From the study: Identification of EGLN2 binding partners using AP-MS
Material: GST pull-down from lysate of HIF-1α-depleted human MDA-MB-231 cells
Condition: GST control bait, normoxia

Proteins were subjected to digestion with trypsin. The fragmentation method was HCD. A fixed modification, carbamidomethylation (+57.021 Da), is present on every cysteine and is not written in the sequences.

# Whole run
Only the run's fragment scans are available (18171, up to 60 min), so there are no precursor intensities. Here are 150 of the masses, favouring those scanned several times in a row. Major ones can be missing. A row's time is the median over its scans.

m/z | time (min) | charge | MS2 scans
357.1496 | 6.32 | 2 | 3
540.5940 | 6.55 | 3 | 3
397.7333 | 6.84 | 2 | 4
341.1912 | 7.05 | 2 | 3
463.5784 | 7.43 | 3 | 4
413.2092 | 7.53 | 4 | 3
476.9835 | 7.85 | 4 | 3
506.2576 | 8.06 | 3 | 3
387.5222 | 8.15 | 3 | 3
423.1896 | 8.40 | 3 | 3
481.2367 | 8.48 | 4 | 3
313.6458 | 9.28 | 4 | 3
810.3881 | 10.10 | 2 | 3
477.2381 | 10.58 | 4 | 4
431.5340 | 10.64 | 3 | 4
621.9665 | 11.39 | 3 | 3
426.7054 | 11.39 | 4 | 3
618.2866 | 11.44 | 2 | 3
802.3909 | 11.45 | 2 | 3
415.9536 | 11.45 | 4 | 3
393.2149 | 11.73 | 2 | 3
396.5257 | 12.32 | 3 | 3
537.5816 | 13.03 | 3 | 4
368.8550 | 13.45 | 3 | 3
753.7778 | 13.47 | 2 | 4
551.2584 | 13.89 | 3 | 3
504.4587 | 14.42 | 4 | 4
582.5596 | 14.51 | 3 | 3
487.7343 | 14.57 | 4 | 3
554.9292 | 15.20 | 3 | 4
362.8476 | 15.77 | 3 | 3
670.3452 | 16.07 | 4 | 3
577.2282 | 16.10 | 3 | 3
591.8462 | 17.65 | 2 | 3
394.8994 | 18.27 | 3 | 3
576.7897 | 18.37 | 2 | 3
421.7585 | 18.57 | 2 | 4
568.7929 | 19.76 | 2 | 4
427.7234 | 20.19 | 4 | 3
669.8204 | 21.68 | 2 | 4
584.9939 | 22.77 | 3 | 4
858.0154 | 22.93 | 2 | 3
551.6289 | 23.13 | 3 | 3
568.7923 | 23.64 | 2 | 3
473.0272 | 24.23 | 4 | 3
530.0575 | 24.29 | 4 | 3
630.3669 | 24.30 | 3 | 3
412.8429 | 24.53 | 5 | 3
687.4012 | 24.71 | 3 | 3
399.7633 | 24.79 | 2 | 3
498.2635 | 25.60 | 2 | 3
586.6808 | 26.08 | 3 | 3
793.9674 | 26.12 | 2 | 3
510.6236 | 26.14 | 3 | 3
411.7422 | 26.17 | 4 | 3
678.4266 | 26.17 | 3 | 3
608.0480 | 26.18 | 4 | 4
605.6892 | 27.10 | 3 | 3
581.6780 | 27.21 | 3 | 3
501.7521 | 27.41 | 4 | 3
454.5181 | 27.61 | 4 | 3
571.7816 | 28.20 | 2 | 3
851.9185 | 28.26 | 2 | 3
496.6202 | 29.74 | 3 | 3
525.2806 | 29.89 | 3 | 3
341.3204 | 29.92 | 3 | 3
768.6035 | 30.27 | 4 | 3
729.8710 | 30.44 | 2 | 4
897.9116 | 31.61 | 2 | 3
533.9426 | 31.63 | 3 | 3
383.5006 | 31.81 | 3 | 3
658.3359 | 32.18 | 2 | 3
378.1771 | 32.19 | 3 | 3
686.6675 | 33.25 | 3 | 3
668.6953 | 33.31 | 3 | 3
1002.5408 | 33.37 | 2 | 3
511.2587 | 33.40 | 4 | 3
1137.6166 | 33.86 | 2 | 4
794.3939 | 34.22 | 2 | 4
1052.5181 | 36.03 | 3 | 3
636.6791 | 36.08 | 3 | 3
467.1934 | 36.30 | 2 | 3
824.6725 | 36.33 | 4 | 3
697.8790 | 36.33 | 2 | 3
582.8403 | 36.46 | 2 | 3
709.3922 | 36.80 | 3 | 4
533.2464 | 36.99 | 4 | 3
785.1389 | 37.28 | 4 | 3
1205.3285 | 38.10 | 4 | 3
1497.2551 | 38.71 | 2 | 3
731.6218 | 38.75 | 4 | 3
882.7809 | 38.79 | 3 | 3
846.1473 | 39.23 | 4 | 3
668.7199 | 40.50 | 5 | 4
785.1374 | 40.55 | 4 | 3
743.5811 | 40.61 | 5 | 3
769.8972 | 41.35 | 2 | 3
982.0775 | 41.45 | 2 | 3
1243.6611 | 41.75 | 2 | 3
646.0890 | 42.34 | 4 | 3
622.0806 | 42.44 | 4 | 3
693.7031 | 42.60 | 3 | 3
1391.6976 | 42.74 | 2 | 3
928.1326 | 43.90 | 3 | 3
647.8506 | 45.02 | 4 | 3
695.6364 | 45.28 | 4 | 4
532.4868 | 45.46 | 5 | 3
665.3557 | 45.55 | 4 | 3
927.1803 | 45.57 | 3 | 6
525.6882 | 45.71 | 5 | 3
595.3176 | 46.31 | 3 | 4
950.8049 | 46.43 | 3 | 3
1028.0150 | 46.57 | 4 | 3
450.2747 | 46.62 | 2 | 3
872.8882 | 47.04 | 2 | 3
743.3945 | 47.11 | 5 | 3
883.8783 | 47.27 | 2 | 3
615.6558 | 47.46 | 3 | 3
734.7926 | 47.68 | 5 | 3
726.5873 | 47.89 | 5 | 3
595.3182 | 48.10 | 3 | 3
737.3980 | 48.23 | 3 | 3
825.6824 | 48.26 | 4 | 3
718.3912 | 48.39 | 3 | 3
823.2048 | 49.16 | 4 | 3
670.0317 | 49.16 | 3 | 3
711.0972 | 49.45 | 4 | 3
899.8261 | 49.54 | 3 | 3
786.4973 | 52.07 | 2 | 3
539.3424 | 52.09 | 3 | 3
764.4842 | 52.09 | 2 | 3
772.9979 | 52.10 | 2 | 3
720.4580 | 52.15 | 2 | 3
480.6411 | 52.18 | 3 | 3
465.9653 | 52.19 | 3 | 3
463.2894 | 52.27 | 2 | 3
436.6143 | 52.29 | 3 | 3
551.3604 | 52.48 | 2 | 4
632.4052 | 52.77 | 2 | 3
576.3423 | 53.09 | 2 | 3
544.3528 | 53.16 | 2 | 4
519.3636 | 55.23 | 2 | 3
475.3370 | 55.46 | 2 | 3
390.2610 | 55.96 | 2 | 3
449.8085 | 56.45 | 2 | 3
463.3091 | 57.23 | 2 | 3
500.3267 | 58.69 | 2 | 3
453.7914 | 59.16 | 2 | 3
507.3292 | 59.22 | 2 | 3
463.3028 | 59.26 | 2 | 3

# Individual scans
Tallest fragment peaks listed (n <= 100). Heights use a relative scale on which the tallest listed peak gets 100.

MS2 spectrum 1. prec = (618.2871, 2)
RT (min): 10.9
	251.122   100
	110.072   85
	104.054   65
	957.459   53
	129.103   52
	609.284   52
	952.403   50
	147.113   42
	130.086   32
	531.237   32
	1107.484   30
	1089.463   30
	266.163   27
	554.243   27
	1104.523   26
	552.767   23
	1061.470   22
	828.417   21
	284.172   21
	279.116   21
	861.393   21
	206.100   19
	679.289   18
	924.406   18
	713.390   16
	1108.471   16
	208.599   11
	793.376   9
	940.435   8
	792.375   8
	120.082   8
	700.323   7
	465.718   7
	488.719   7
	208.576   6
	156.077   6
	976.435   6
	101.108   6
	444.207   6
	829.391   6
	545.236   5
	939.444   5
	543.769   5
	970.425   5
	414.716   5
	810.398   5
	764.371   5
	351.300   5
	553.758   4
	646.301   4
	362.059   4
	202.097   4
Peak labels: y1 +K = 147.113; y2 +H = 284.172; y3 +C = 444.207; y5 +RL = 713.390; y6 +D = 828.417; y6^2 = 414.716; y7 +E = 957.459; y8 +F = 1104.523; y8^2 = 552.767; b2 +MF = 279.116; b5 +EDR = 679.289; b6 +L = 792.375; b7 +C = 952.403; b8 +H = 1089.463; b8^2 = 545.236; y1-H2O = 129.103; y1-NH3 = 130.086; y2-H2O = 266.163; y6-H2O = 810.398; y7-H2O = 939.444; y7-NH3 = 940.435; a2 = 251.122; a7 = 924.406; a8 = 1061.470; precursor-H2O^2 = 609.284; imm. K = 101.108; imm. M = 104.054; imm. H = 110.072; imm. F = 120.082
ID: MFEDRLCHK
Estimated confidence: 99%
Source protein: Glutathione S-transferase class-mu 26 kDa isozyme (P08515, Schistosoma japonicum)

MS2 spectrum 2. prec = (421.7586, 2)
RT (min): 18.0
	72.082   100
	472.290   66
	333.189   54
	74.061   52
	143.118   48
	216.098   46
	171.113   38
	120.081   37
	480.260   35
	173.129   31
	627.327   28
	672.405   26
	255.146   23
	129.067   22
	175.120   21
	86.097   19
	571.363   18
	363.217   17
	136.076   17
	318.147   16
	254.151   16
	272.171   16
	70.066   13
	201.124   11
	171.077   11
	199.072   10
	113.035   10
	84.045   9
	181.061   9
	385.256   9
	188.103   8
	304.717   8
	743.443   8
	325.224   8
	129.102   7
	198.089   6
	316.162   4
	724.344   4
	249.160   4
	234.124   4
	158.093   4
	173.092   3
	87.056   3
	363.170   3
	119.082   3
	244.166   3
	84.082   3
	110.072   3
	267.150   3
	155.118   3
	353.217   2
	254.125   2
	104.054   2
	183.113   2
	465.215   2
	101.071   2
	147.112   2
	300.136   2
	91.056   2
Peak labels: y1 +R = 175.120; y2 +P = 272.171; y3 +L = 385.256; y4 +S = 472.290; y5 +V = 571.363; y6 +T = 672.405; y7 +A = 743.443; b2 +VA = 171.113; y1-NH3 = 158.093; y2-NH3 = 255.146; y7-H2O^2 = 363.217; b3-H2O = 254.151; b4-H2O = 353.217; a2 = 143.118; a3 = 244.166; AT internal = 173.092; TV-CO internal = 173.129; TV-H2O internal = 183.113; TV internal = 201.124; imm. P = 70.066; imm. V = 72.082; imm. T = 74.061; imm. L/I = 86.097
ID: VATVSLPR
Estimated confidence: 99%
Source protein: Trypsin (P00761, Sus scrofa), a common contaminant
Probable co-eluting peptide: TNFFGTR [z=2] - b2 = 216.098; y3 = 333.189; b3 = 363.170; y4 = 480.260; y5 = 627.327

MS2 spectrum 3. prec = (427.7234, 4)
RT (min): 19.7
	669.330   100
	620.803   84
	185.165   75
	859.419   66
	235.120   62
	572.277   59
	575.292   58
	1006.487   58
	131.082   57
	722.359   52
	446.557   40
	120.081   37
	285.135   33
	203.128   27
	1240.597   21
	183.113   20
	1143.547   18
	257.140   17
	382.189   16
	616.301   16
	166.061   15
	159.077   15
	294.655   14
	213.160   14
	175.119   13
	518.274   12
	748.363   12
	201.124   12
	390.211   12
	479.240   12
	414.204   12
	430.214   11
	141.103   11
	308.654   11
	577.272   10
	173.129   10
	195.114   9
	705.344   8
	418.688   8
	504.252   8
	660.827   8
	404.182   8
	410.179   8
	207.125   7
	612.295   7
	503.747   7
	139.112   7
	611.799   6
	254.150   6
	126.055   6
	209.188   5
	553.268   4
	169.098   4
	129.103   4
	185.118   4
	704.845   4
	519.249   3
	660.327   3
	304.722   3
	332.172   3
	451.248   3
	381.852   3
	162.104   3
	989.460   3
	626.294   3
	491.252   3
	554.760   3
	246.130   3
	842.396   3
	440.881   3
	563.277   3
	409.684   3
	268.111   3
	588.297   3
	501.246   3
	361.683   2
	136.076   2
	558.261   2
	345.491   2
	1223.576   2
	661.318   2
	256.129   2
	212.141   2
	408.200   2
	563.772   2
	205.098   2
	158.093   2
Peak labels: y1 +R = 175.119; y3 +TN = 390.211; y4 +Q = 518.274; y5 +G = 575.292; y6 +F = 722.359; y6^2 = 361.683; y7 +H = 859.419; y7^2 = 430.214; y8 +F = 1006.487; y8^2 = 503.747; y9 +H = 1143.547; y9^2 = 572.277; y9^3 = 381.852; y10 +P = 1240.597; y10^2 = 620.803; y10^3 = 414.204; y11^2 +P = 669.330; y11^3 = 446.557; y12^2 +A = 704.845; y13^2 +S = 748.363; b2 +VL = 213.160; y1-NH3 = 158.093; y4-NH3 = 501.246; y5-NH3 = 558.261; y7-NH3 = 842.396; y8-NH3 = 989.460; y9-H2O^2 = 563.277; y10-NH3 = 1223.576; y10-H2O^2 = 611.799; y10-NH3^2 = 612.295; y11-H2O^2 = 660.327; a2 = 185.165; SA-CO internal = 131.082; AP-CO internal = 141.103; SA internal = 159.077; AP internal = 169.098; LS-CO internal = 173.129; LS-H2O internal = 183.113; PP internal = 195.114; LS internal = 201.124; FG internal = 205.098; PH-CO internal = 207.125; PH internal = 235.120; SAP internal = 256.129; HF-CO internal = 257.140; HF internal = 285.135; PPH internal = 332.172; PHF internal = 382.189; PPHF internal = 479.240; PHFH internal = 519.249; PPHFH internal = 616.301; imm. F = 120.081; y8^2+i = 504.252
ID: VLSAPPHFHFGQTNR
Estimated confidence: 99%
Source protein: Elongation factor 1-gamma (EEF1G, P26641)

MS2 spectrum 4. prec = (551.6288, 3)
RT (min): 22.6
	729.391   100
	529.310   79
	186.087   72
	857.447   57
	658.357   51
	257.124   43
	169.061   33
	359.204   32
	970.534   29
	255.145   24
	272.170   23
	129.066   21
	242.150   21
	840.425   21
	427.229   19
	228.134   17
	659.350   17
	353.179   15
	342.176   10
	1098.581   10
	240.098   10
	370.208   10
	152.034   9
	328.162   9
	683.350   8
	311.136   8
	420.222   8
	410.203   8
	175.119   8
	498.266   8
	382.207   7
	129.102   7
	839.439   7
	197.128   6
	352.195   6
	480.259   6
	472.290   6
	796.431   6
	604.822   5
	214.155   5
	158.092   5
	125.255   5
Peak labels: y1 +R = 175.119; y2 +P = 272.170; y3 +S = 359.204; y4 +L = 472.290; y5 +G = 529.310; y6 +E = 658.357; y7 +A = 729.391; y8 +Q = 857.447; y9 +L = 970.534; y10 +Q = 1098.581; b2 +GQ = 186.087; b3 +A = 257.124; b4 +A = 328.162; b5 +V = 427.229; b7 +QQ = 683.350; b8 +L = 796.431; y2-NH3 = 255.145; y3-NH3 = 342.176; y4-NH3^2 = 228.134; y8-H2O = 839.439; y8-NH3 = 840.425; y8-H2O^2 = 420.222; y11-H2O^2 = 604.822; b2-NH3 = 169.061; b3-NH3 = 240.098; b4-NH3 = 311.136; b5-NH3 = 410.203; a2 = 158.092; QL-CO internal = 214.155; QL internal = 242.150; QQL internal = 370.208; QQLQ internal = 498.266
ID: GQAAVQQLQAEGLSPR
Estimated confidence: 99%
Source protein: Carbonyl reductase [NADPH] 1 (CBR1, P16152) (or a close relative)

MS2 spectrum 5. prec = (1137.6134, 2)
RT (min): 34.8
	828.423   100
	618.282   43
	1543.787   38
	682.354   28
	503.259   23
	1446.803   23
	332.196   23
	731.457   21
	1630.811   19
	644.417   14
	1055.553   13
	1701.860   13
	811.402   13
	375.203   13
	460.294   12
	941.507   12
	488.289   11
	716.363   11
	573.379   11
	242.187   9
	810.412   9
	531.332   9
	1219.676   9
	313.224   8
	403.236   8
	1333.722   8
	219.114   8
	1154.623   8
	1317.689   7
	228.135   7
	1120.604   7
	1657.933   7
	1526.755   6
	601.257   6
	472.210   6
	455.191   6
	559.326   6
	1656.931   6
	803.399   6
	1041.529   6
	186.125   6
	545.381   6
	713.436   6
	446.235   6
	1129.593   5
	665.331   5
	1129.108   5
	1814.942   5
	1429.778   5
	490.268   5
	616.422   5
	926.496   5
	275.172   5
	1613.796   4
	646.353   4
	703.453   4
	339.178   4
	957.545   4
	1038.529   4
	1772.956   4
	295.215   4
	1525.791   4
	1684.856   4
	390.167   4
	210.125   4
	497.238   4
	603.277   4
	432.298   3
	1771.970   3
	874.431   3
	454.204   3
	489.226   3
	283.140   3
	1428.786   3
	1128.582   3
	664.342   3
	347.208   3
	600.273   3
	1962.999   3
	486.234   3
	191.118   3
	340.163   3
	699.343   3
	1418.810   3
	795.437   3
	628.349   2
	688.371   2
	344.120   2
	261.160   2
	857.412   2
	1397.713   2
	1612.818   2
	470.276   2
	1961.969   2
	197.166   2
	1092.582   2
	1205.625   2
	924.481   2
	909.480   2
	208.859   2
Peak labels: y2 +KQ = 275.172; y3 +G = 332.196; y4 +N = 446.235; y5 +G = 503.259; y6 +N[+0.9840] = 618.282; y8 +PI = 828.423; y9 +L = 941.507; y10 +N = 1055.553; y11 +V = 1154.623; y12 +Y = 1317.689; y14 +PE = 1543.787; y15 +S = 1630.811; y16 +A = 1701.860; y17 +L = 1814.942; b2 +LK = 242.187; b3 +A = 313.224; b4 +F = 460.294; b5 +L = 573.379; b6 +A = 644.417; b7 +S = 731.457; b9 +PE = 957.545; b10 +Y = 1120.604; b11 +V = 1219.676; b12 +N = 1333.722; b13 +L = 1446.803; b15 +PI = 1656.931; b16 +N[+0.9840] = 1771.970; y5-NH3 = 486.234; y6-NH3 = 601.257; y8-NH3 = 811.402; y9-NH3 = 924.481; y10-NH3 = 1038.529; y14-NH3 = 1526.755; y15-H2O = 1612.818; y15-NH3 = 1613.796; b3-H2O = 295.215; b7-H2O = 713.436; b13-H2O = 1428.786; b13-NH3 = 1429.778; a4 = 432.298; a5 = 545.381; a6 = 616.422; a7 = 703.453; a13 = 1418.810; precursor-NH3^2 = 1129.108; GK internal = 186.125; AF-CO internal = 191.118; AF internal = 219.114; NL internal = 228.135; FL internal = 261.160; N[+0.9840]GNG internal = 344.120; KAF internal = 347.208; PEY internal = 390.167; AFLA internal = 403.236; YVNL internal = 490.268; PIN[+0.9840]GN internal = 497.238; PEYVN internal = 603.277; PEYVNL internal = 716.363; b15+i = 1657.933
ID: LKAFLASPEYVNLPIN[+0.9840]GNGKQ
Estimated confidence: 99%
Source protein: Glutathione S-transferase P (GSTP1, P09211)

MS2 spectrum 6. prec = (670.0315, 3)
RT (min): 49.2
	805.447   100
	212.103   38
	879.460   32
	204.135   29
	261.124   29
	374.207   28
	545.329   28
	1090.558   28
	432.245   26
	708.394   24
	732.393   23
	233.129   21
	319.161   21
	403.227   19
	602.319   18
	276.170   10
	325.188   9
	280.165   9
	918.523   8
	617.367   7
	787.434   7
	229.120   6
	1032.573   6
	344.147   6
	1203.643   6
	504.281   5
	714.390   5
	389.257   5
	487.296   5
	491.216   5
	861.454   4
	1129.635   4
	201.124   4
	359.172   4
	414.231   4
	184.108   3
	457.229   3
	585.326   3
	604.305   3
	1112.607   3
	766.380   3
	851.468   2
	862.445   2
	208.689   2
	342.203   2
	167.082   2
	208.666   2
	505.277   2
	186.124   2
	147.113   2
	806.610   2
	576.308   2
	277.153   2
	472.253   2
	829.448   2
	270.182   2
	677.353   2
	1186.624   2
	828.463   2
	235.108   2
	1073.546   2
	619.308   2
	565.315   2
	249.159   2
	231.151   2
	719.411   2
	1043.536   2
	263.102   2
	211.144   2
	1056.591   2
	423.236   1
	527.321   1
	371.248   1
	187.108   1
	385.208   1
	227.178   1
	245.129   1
Peak labels: y1 +K = 147.113; y2 +G = 204.135; y3 +D = 319.161; y4 +L = 432.245; y5 +L = 545.329; y6 +Y = 708.394; y7 +P = 805.447; y7^2 = 403.227; y8 +L = 918.523; y9 +N = 1032.573; y10 +P = 1129.635; y10^2 = 565.315; b2 +FK = 276.170; b3 +L = 389.257; b4 +D = 504.281; b5 +L = 617.367; b6 +D = 732.393; b7 +F = 879.460; b9 +PN = 1090.558; b10 +L = 1203.643; b10^2 = 602.319; y2-NH3 = 187.108; y4-H2O = 414.231; y5-H2O = 527.321; y7-H2O = 787.434; y10-NH3 = 1112.607; b3-H2O = 371.248; b3-H2O^2 = 186.124; b7-H2O = 861.454; b10-NH3 = 1186.624; a7 = 851.468; PN-CO internal = 184.108; LD-CO internal = 201.124; LP internal = 211.144; PN internal = 212.103; LL internal = 227.178; LD internal = 229.120; PY-CO internal = 233.129; DF-CO internal = 235.108; FP internal = 245.129; YL-CO internal = 249.159; PY internal = 261.124; DF internal = 263.102; YL internal = 277.153; PNL internal = 325.188; LDL internal = 342.203; DLD internal = 344.147; FPN internal = 359.172; LPY internal = 374.207; LDLD internal = 457.229; FPNL internal = 472.253; DLDF internal = 491.216
ID: FKLDLDFPNLPYLLDGK
Estimated confidence: 99%
Source protein: Glutathione S-transferase Mu 3 (GSTM3, P21266)

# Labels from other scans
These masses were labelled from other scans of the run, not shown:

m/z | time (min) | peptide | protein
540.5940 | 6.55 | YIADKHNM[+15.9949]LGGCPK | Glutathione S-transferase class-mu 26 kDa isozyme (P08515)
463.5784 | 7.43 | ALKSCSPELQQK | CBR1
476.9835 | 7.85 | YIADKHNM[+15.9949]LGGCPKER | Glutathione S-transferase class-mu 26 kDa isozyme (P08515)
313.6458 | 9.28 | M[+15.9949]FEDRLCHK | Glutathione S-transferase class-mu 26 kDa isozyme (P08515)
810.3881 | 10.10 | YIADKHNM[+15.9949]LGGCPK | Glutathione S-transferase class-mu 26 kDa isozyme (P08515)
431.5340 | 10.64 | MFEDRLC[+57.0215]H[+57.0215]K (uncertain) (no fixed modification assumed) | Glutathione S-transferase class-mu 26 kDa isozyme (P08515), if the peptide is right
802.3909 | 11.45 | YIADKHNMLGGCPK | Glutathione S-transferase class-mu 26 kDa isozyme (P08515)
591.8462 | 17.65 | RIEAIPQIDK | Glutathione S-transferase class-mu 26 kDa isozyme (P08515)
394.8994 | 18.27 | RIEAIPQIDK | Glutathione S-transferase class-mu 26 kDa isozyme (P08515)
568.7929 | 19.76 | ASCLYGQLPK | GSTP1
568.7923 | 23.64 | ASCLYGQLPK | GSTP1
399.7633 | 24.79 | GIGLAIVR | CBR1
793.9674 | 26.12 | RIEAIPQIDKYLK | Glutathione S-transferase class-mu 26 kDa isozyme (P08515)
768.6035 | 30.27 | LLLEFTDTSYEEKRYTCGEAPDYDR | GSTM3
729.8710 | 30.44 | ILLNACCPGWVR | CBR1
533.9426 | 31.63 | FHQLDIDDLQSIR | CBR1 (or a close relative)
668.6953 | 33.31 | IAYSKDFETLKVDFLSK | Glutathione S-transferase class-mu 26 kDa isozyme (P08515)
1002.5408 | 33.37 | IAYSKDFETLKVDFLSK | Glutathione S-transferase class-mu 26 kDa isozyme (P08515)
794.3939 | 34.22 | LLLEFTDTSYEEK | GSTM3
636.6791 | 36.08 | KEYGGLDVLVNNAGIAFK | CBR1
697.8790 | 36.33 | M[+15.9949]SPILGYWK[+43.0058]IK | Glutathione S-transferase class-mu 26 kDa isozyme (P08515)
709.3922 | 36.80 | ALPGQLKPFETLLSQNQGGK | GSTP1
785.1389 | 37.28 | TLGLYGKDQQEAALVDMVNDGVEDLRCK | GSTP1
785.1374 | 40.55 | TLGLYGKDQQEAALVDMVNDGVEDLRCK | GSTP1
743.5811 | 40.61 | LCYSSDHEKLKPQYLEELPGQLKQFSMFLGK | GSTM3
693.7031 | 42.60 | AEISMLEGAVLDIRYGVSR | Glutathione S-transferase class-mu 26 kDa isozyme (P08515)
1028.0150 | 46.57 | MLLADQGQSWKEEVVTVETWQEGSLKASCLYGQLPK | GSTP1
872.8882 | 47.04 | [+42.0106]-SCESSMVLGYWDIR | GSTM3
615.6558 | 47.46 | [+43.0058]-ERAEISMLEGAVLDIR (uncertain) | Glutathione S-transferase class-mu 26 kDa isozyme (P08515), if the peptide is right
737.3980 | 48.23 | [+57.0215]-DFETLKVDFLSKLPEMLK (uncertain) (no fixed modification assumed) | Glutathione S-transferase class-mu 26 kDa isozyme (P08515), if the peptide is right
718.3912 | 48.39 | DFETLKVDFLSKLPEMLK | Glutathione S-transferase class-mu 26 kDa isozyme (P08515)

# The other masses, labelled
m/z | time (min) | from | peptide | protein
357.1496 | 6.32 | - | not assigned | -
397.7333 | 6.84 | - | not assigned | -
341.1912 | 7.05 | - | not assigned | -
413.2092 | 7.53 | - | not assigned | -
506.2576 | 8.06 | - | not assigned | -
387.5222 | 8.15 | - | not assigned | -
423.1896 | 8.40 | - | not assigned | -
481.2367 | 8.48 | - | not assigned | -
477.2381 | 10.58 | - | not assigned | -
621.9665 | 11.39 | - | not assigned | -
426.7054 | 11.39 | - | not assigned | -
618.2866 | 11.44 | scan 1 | MFEDRLCHK | Glutathione S-transferase class-mu 26 kDa isozyme (P08515)
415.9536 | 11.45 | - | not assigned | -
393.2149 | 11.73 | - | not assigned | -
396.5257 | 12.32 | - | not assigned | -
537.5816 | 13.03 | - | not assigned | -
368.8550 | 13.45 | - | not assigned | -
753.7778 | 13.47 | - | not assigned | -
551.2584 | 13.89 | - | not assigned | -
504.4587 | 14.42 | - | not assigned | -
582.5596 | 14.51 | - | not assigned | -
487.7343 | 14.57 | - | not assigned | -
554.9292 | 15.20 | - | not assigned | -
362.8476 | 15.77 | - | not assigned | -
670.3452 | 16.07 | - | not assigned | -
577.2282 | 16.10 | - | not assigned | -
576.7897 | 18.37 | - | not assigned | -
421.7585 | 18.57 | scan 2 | VATVSLPR | Trypsin (P00761) of Sus scrofa, a contaminant
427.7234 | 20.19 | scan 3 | VLSAPPHFHFGQTNR | EEF1G
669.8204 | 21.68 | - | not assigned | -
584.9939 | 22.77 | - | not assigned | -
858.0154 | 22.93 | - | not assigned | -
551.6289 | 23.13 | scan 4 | GQAAVQQLQAEGLSPR | CBR1 (or a close relative)
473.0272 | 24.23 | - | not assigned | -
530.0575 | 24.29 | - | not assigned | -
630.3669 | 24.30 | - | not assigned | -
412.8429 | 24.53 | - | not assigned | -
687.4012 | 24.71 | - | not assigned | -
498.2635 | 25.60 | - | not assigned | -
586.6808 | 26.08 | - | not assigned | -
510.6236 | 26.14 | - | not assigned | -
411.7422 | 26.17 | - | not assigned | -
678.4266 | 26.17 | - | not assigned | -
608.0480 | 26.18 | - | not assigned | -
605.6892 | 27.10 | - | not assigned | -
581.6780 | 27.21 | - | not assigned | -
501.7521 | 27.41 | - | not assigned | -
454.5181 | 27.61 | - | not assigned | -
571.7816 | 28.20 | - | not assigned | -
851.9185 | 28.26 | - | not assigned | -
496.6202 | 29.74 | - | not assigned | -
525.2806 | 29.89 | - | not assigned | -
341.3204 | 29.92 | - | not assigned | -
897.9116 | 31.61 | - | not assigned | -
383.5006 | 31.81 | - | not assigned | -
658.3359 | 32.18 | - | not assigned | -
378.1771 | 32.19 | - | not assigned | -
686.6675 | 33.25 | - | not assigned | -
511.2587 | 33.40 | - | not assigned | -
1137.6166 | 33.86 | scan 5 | LKAFLASPEYVNLPIN[+0.9840]GNGKQ | GSTP1
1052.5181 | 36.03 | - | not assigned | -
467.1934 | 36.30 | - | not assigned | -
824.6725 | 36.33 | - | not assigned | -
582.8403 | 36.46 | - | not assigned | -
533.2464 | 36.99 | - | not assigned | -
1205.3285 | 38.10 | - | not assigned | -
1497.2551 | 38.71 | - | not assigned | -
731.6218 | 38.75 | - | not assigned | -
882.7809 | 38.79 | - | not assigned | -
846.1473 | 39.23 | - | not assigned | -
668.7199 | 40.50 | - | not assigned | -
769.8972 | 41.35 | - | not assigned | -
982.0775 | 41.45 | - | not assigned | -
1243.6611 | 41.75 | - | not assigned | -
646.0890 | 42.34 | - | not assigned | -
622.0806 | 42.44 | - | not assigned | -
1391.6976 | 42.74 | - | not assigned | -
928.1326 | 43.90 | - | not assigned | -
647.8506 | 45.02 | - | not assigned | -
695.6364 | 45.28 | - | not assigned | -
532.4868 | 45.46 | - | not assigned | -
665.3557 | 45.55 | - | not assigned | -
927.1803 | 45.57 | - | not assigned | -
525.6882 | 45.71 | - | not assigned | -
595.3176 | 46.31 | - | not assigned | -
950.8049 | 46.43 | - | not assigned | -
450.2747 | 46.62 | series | probably a PEG-type polymer or detergent, one of a series 44.026 Da apart in neutral mass | -
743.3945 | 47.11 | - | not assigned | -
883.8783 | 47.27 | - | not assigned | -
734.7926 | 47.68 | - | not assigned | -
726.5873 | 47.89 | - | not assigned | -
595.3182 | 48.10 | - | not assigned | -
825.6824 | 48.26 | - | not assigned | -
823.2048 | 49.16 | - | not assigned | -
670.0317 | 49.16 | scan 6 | FKLDLDFPNLPYLLDGK | GSTM3
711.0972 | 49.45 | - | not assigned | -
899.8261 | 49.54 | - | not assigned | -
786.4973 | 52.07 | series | probably a PEG-type polymer or detergent, one of a series 44.026 Da apart in neutral mass | -
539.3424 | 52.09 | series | probably a PEG-type polymer or detergent, one of a series 44.026 Da apart in neutral mass | -
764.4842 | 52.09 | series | probably a PEG-type polymer or detergent, one of a series 44.026 Da apart in neutral mass | -
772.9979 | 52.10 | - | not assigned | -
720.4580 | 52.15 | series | probably a PEG-type polymer or detergent, one of a series 44.026 Da apart in neutral mass | -
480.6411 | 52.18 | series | probably a PEG-type polymer or detergent, one of a series 44.026 Da apart in neutral mass | -
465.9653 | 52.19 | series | probably a PEG-type polymer or detergent, one of a series 44.026 Da apart in neutral mass | -
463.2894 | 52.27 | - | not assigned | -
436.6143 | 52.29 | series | probably a PEG-type polymer or detergent, one of a series 44.026 Da apart in neutral mass | -
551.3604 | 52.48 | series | probably a PEG-type polymer or detergent, one of a series 44.026 Da apart in neutral mass | -
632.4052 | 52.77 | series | probably a PEG-type polymer or detergent, one of a series 44.026 Da apart in neutral mass | -
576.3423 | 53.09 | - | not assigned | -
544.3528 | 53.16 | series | probably a PEG-type polymer or detergent, one of a series 44.026 Da apart in neutral mass | -
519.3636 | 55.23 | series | probably a PEG-type polymer or detergent, one of a series 44.026 Da apart in neutral mass | -
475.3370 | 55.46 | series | probably a PEG-type polymer or detergent, one of a series 44.026 Da apart in neutral mass | -
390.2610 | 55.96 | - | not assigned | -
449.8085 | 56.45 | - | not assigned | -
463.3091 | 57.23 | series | probably a PEG-type polymer or detergent, one of a series 44.026 Da apart in neutral mass | -
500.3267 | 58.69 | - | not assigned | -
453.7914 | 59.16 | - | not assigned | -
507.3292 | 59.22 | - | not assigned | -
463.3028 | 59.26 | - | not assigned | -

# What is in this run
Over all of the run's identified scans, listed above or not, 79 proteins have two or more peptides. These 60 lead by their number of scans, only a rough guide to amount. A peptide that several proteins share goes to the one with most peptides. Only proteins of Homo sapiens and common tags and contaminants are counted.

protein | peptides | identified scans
Glutathione S-transferase class-mu 26 kDa isozyme (P08515, Schistosoma japonicum) | 90 | 984
Carbonyl reductase [NADPH] 1 (CBR1, P16152) | 64 | 328
Glutathione S-transferase P (GSTP1, P09211) | 45 | 300
Glutathione S-transferase Mu 3 (GSTM3, P21266) | 41 | 153
Albumin (ALB, P02769, Bos taurus), a common contaminant | 49 | 71
Elongation factor 1-gamma (EEF1G, P26641) | 31 | 55
Glutathione S-transferase Mu 4 (GSTM4, Q03013) | 23 | 48
Trypsin (P00761, Sus scrofa), a common contaminant | 15 | 42
Keratin, type I cytoskeletal 10 (KRT10, P13645), a common contaminant | 26 | 37
Keratin, type II cytoskeletal 1 (KRT1, P04264), a common contaminant | 25 | 33
Vimentin (VIM, P08670) | 28 | 32
Keratin, type II cytoskeletal 2 epidermal (KRT2, P35908), a common contaminant | 26 | 32
Keratin, type I cytoskeletal 9 (KRT9, P35527), a common contaminant | 19 | 27
Annexin A2 (ANXA2, P07355) | 20 | 26
Beta-galactosidase (lacZ, P00722, Escherichia coli) | 16 | 26
Elongation factor 1-beta (EEF1B2, P24534) | 9 | 19
Glutathione S-transferase Mu 2 (GSTM2, P28161) | 12 | 18
Elongation factor 1-alpha 1 (EEF1A1, P68104) (or a close relative) | 13 | 16
Actin, cytoplasmic 1 (ACTB, P60709) (or a close relative) | 13 | 13
Glutathione S-transferase Mu 1 (GSTM1, P09488) | 8 | 13
Peroxiredoxin-1 (PRDX1, Q06830) | 10 | 11
Peptidyl-prolyl cis-trans isomerase A (PPIA, P62937) | 8 | 9
Methyltransferase-like 26 (METTL26, Q96S19) | 6 | 9
Small ribosomal subunit protein eS10 (RPS10, P46783) | 6 | 8
DNA damage-binding protein 1 (DDB1, Q16531) | 7 | 7
Small ribosomal subunit protein uS13 (RPS18, P62269) | 7 | 7
Small ribosomal subunit protein eS19 (RPS19, P39019) | 6 | 7
Enhancer of rudimentary homolog (ERH, P84090) | 6 | 7
THO complex subunit 4 (ALYREF, Q86V81) | 6 | 6
Keratin, type II cytoskeletal 5 (KRT5, P13647), a common contaminant | 6 | 6
Glyceraldehyde-3-phosphate dehydrogenase (GAPDH, P04406) | 5 | 6
Poly(rC)-binding protein 1 (PCBP1, Q15365) | 5 | 5
Filamin-A (FLNA, P21333) | 5 | 5
Small ribosomal subunit protein uS10 (RPS20, P60866) | 5 | 5
Splicing factor, proline- and glutamine-rich (SFPQ, P23246) | 4 | 5
Small ribosomal subunit protein uS14 (RPS29, P62273) | 4 | 4
ATP synthase peripheral stalk subunit OSCP, mitochondrial (ATP5PO, P48047) | 4 | 4
RNA-binding protein FUS (FUS, P35637) | 4 | 4
Small ribosomal subunit protein mS37 (CHCHD1, Q96BP2) | 4 | 4
SERPINE1 mRNA-binding protein 1 (SERBP1, Q8NC51) | 4 | 4
Tubulin alpha-1B chain (TUBA1B, P68363) (or a close relative) | 4 | 4
Keratin, type I cytoskeletal 16 (KRT16, P08779) (or a close relative), a common contaminant | 3 | 4
Coronin-1C (CORO1C, Q9ULV4) | 3 | 3
Keratin, type II cytoskeletal 6A (KRT6A, P02538) (or a close relative), a common contaminant | 3 | 3
Heat shock cognate 71 kDa protein (HSPA8, P11142) | 3 | 3
Poly(U)-binding-splicing factor PUF60 (PUF60, Q9UHX1) | 3 | 3
Small ribosomal subunit protein uS7 (RPS5, P46782) | 3 | 3
Cold-inducible RNA-binding protein (CIRBP, Q14011) | 3 | 3
Keratin, type I cytoskeletal 14 (KRT14, P02533), a common contaminant | 3 | 3
Small ribosomal subunit protein uS11 (RPS14, P62263) | 3 | 3
Activated RNA polymerase II transcriptional coactivator p15 (SUB1, P53999) | 3 | 3
Thioredoxin (TXN, P10599) | 3 | 3
Tubulin beta chain (TUBB, P07437) | 3 | 3
F-actin-capping protein subunit beta (CAPZB, P47756) | 3 | 3
Trifunctional purine biosynthetic protein adenosine-3 (GART, P22102) | 3 | 3
Alpha-S2-casein (CSN1S2, P02663, Bos taurus), a common contaminant | 3 | 3
Beta-lactoglobulin (LGB, P02754, Bos taurus), a common contaminant | 3 | 3
Serine/arginine-rich splicing factor 3 (SRSF3, P84103) | 2 | 3
GrpE protein homolog 1, mitochondrial (GRPEL1, Q9HAV7) | 2 | 2
Polymerase delta-interacting protein 3 (POLDIP3, Q9BY77) | 2 | 2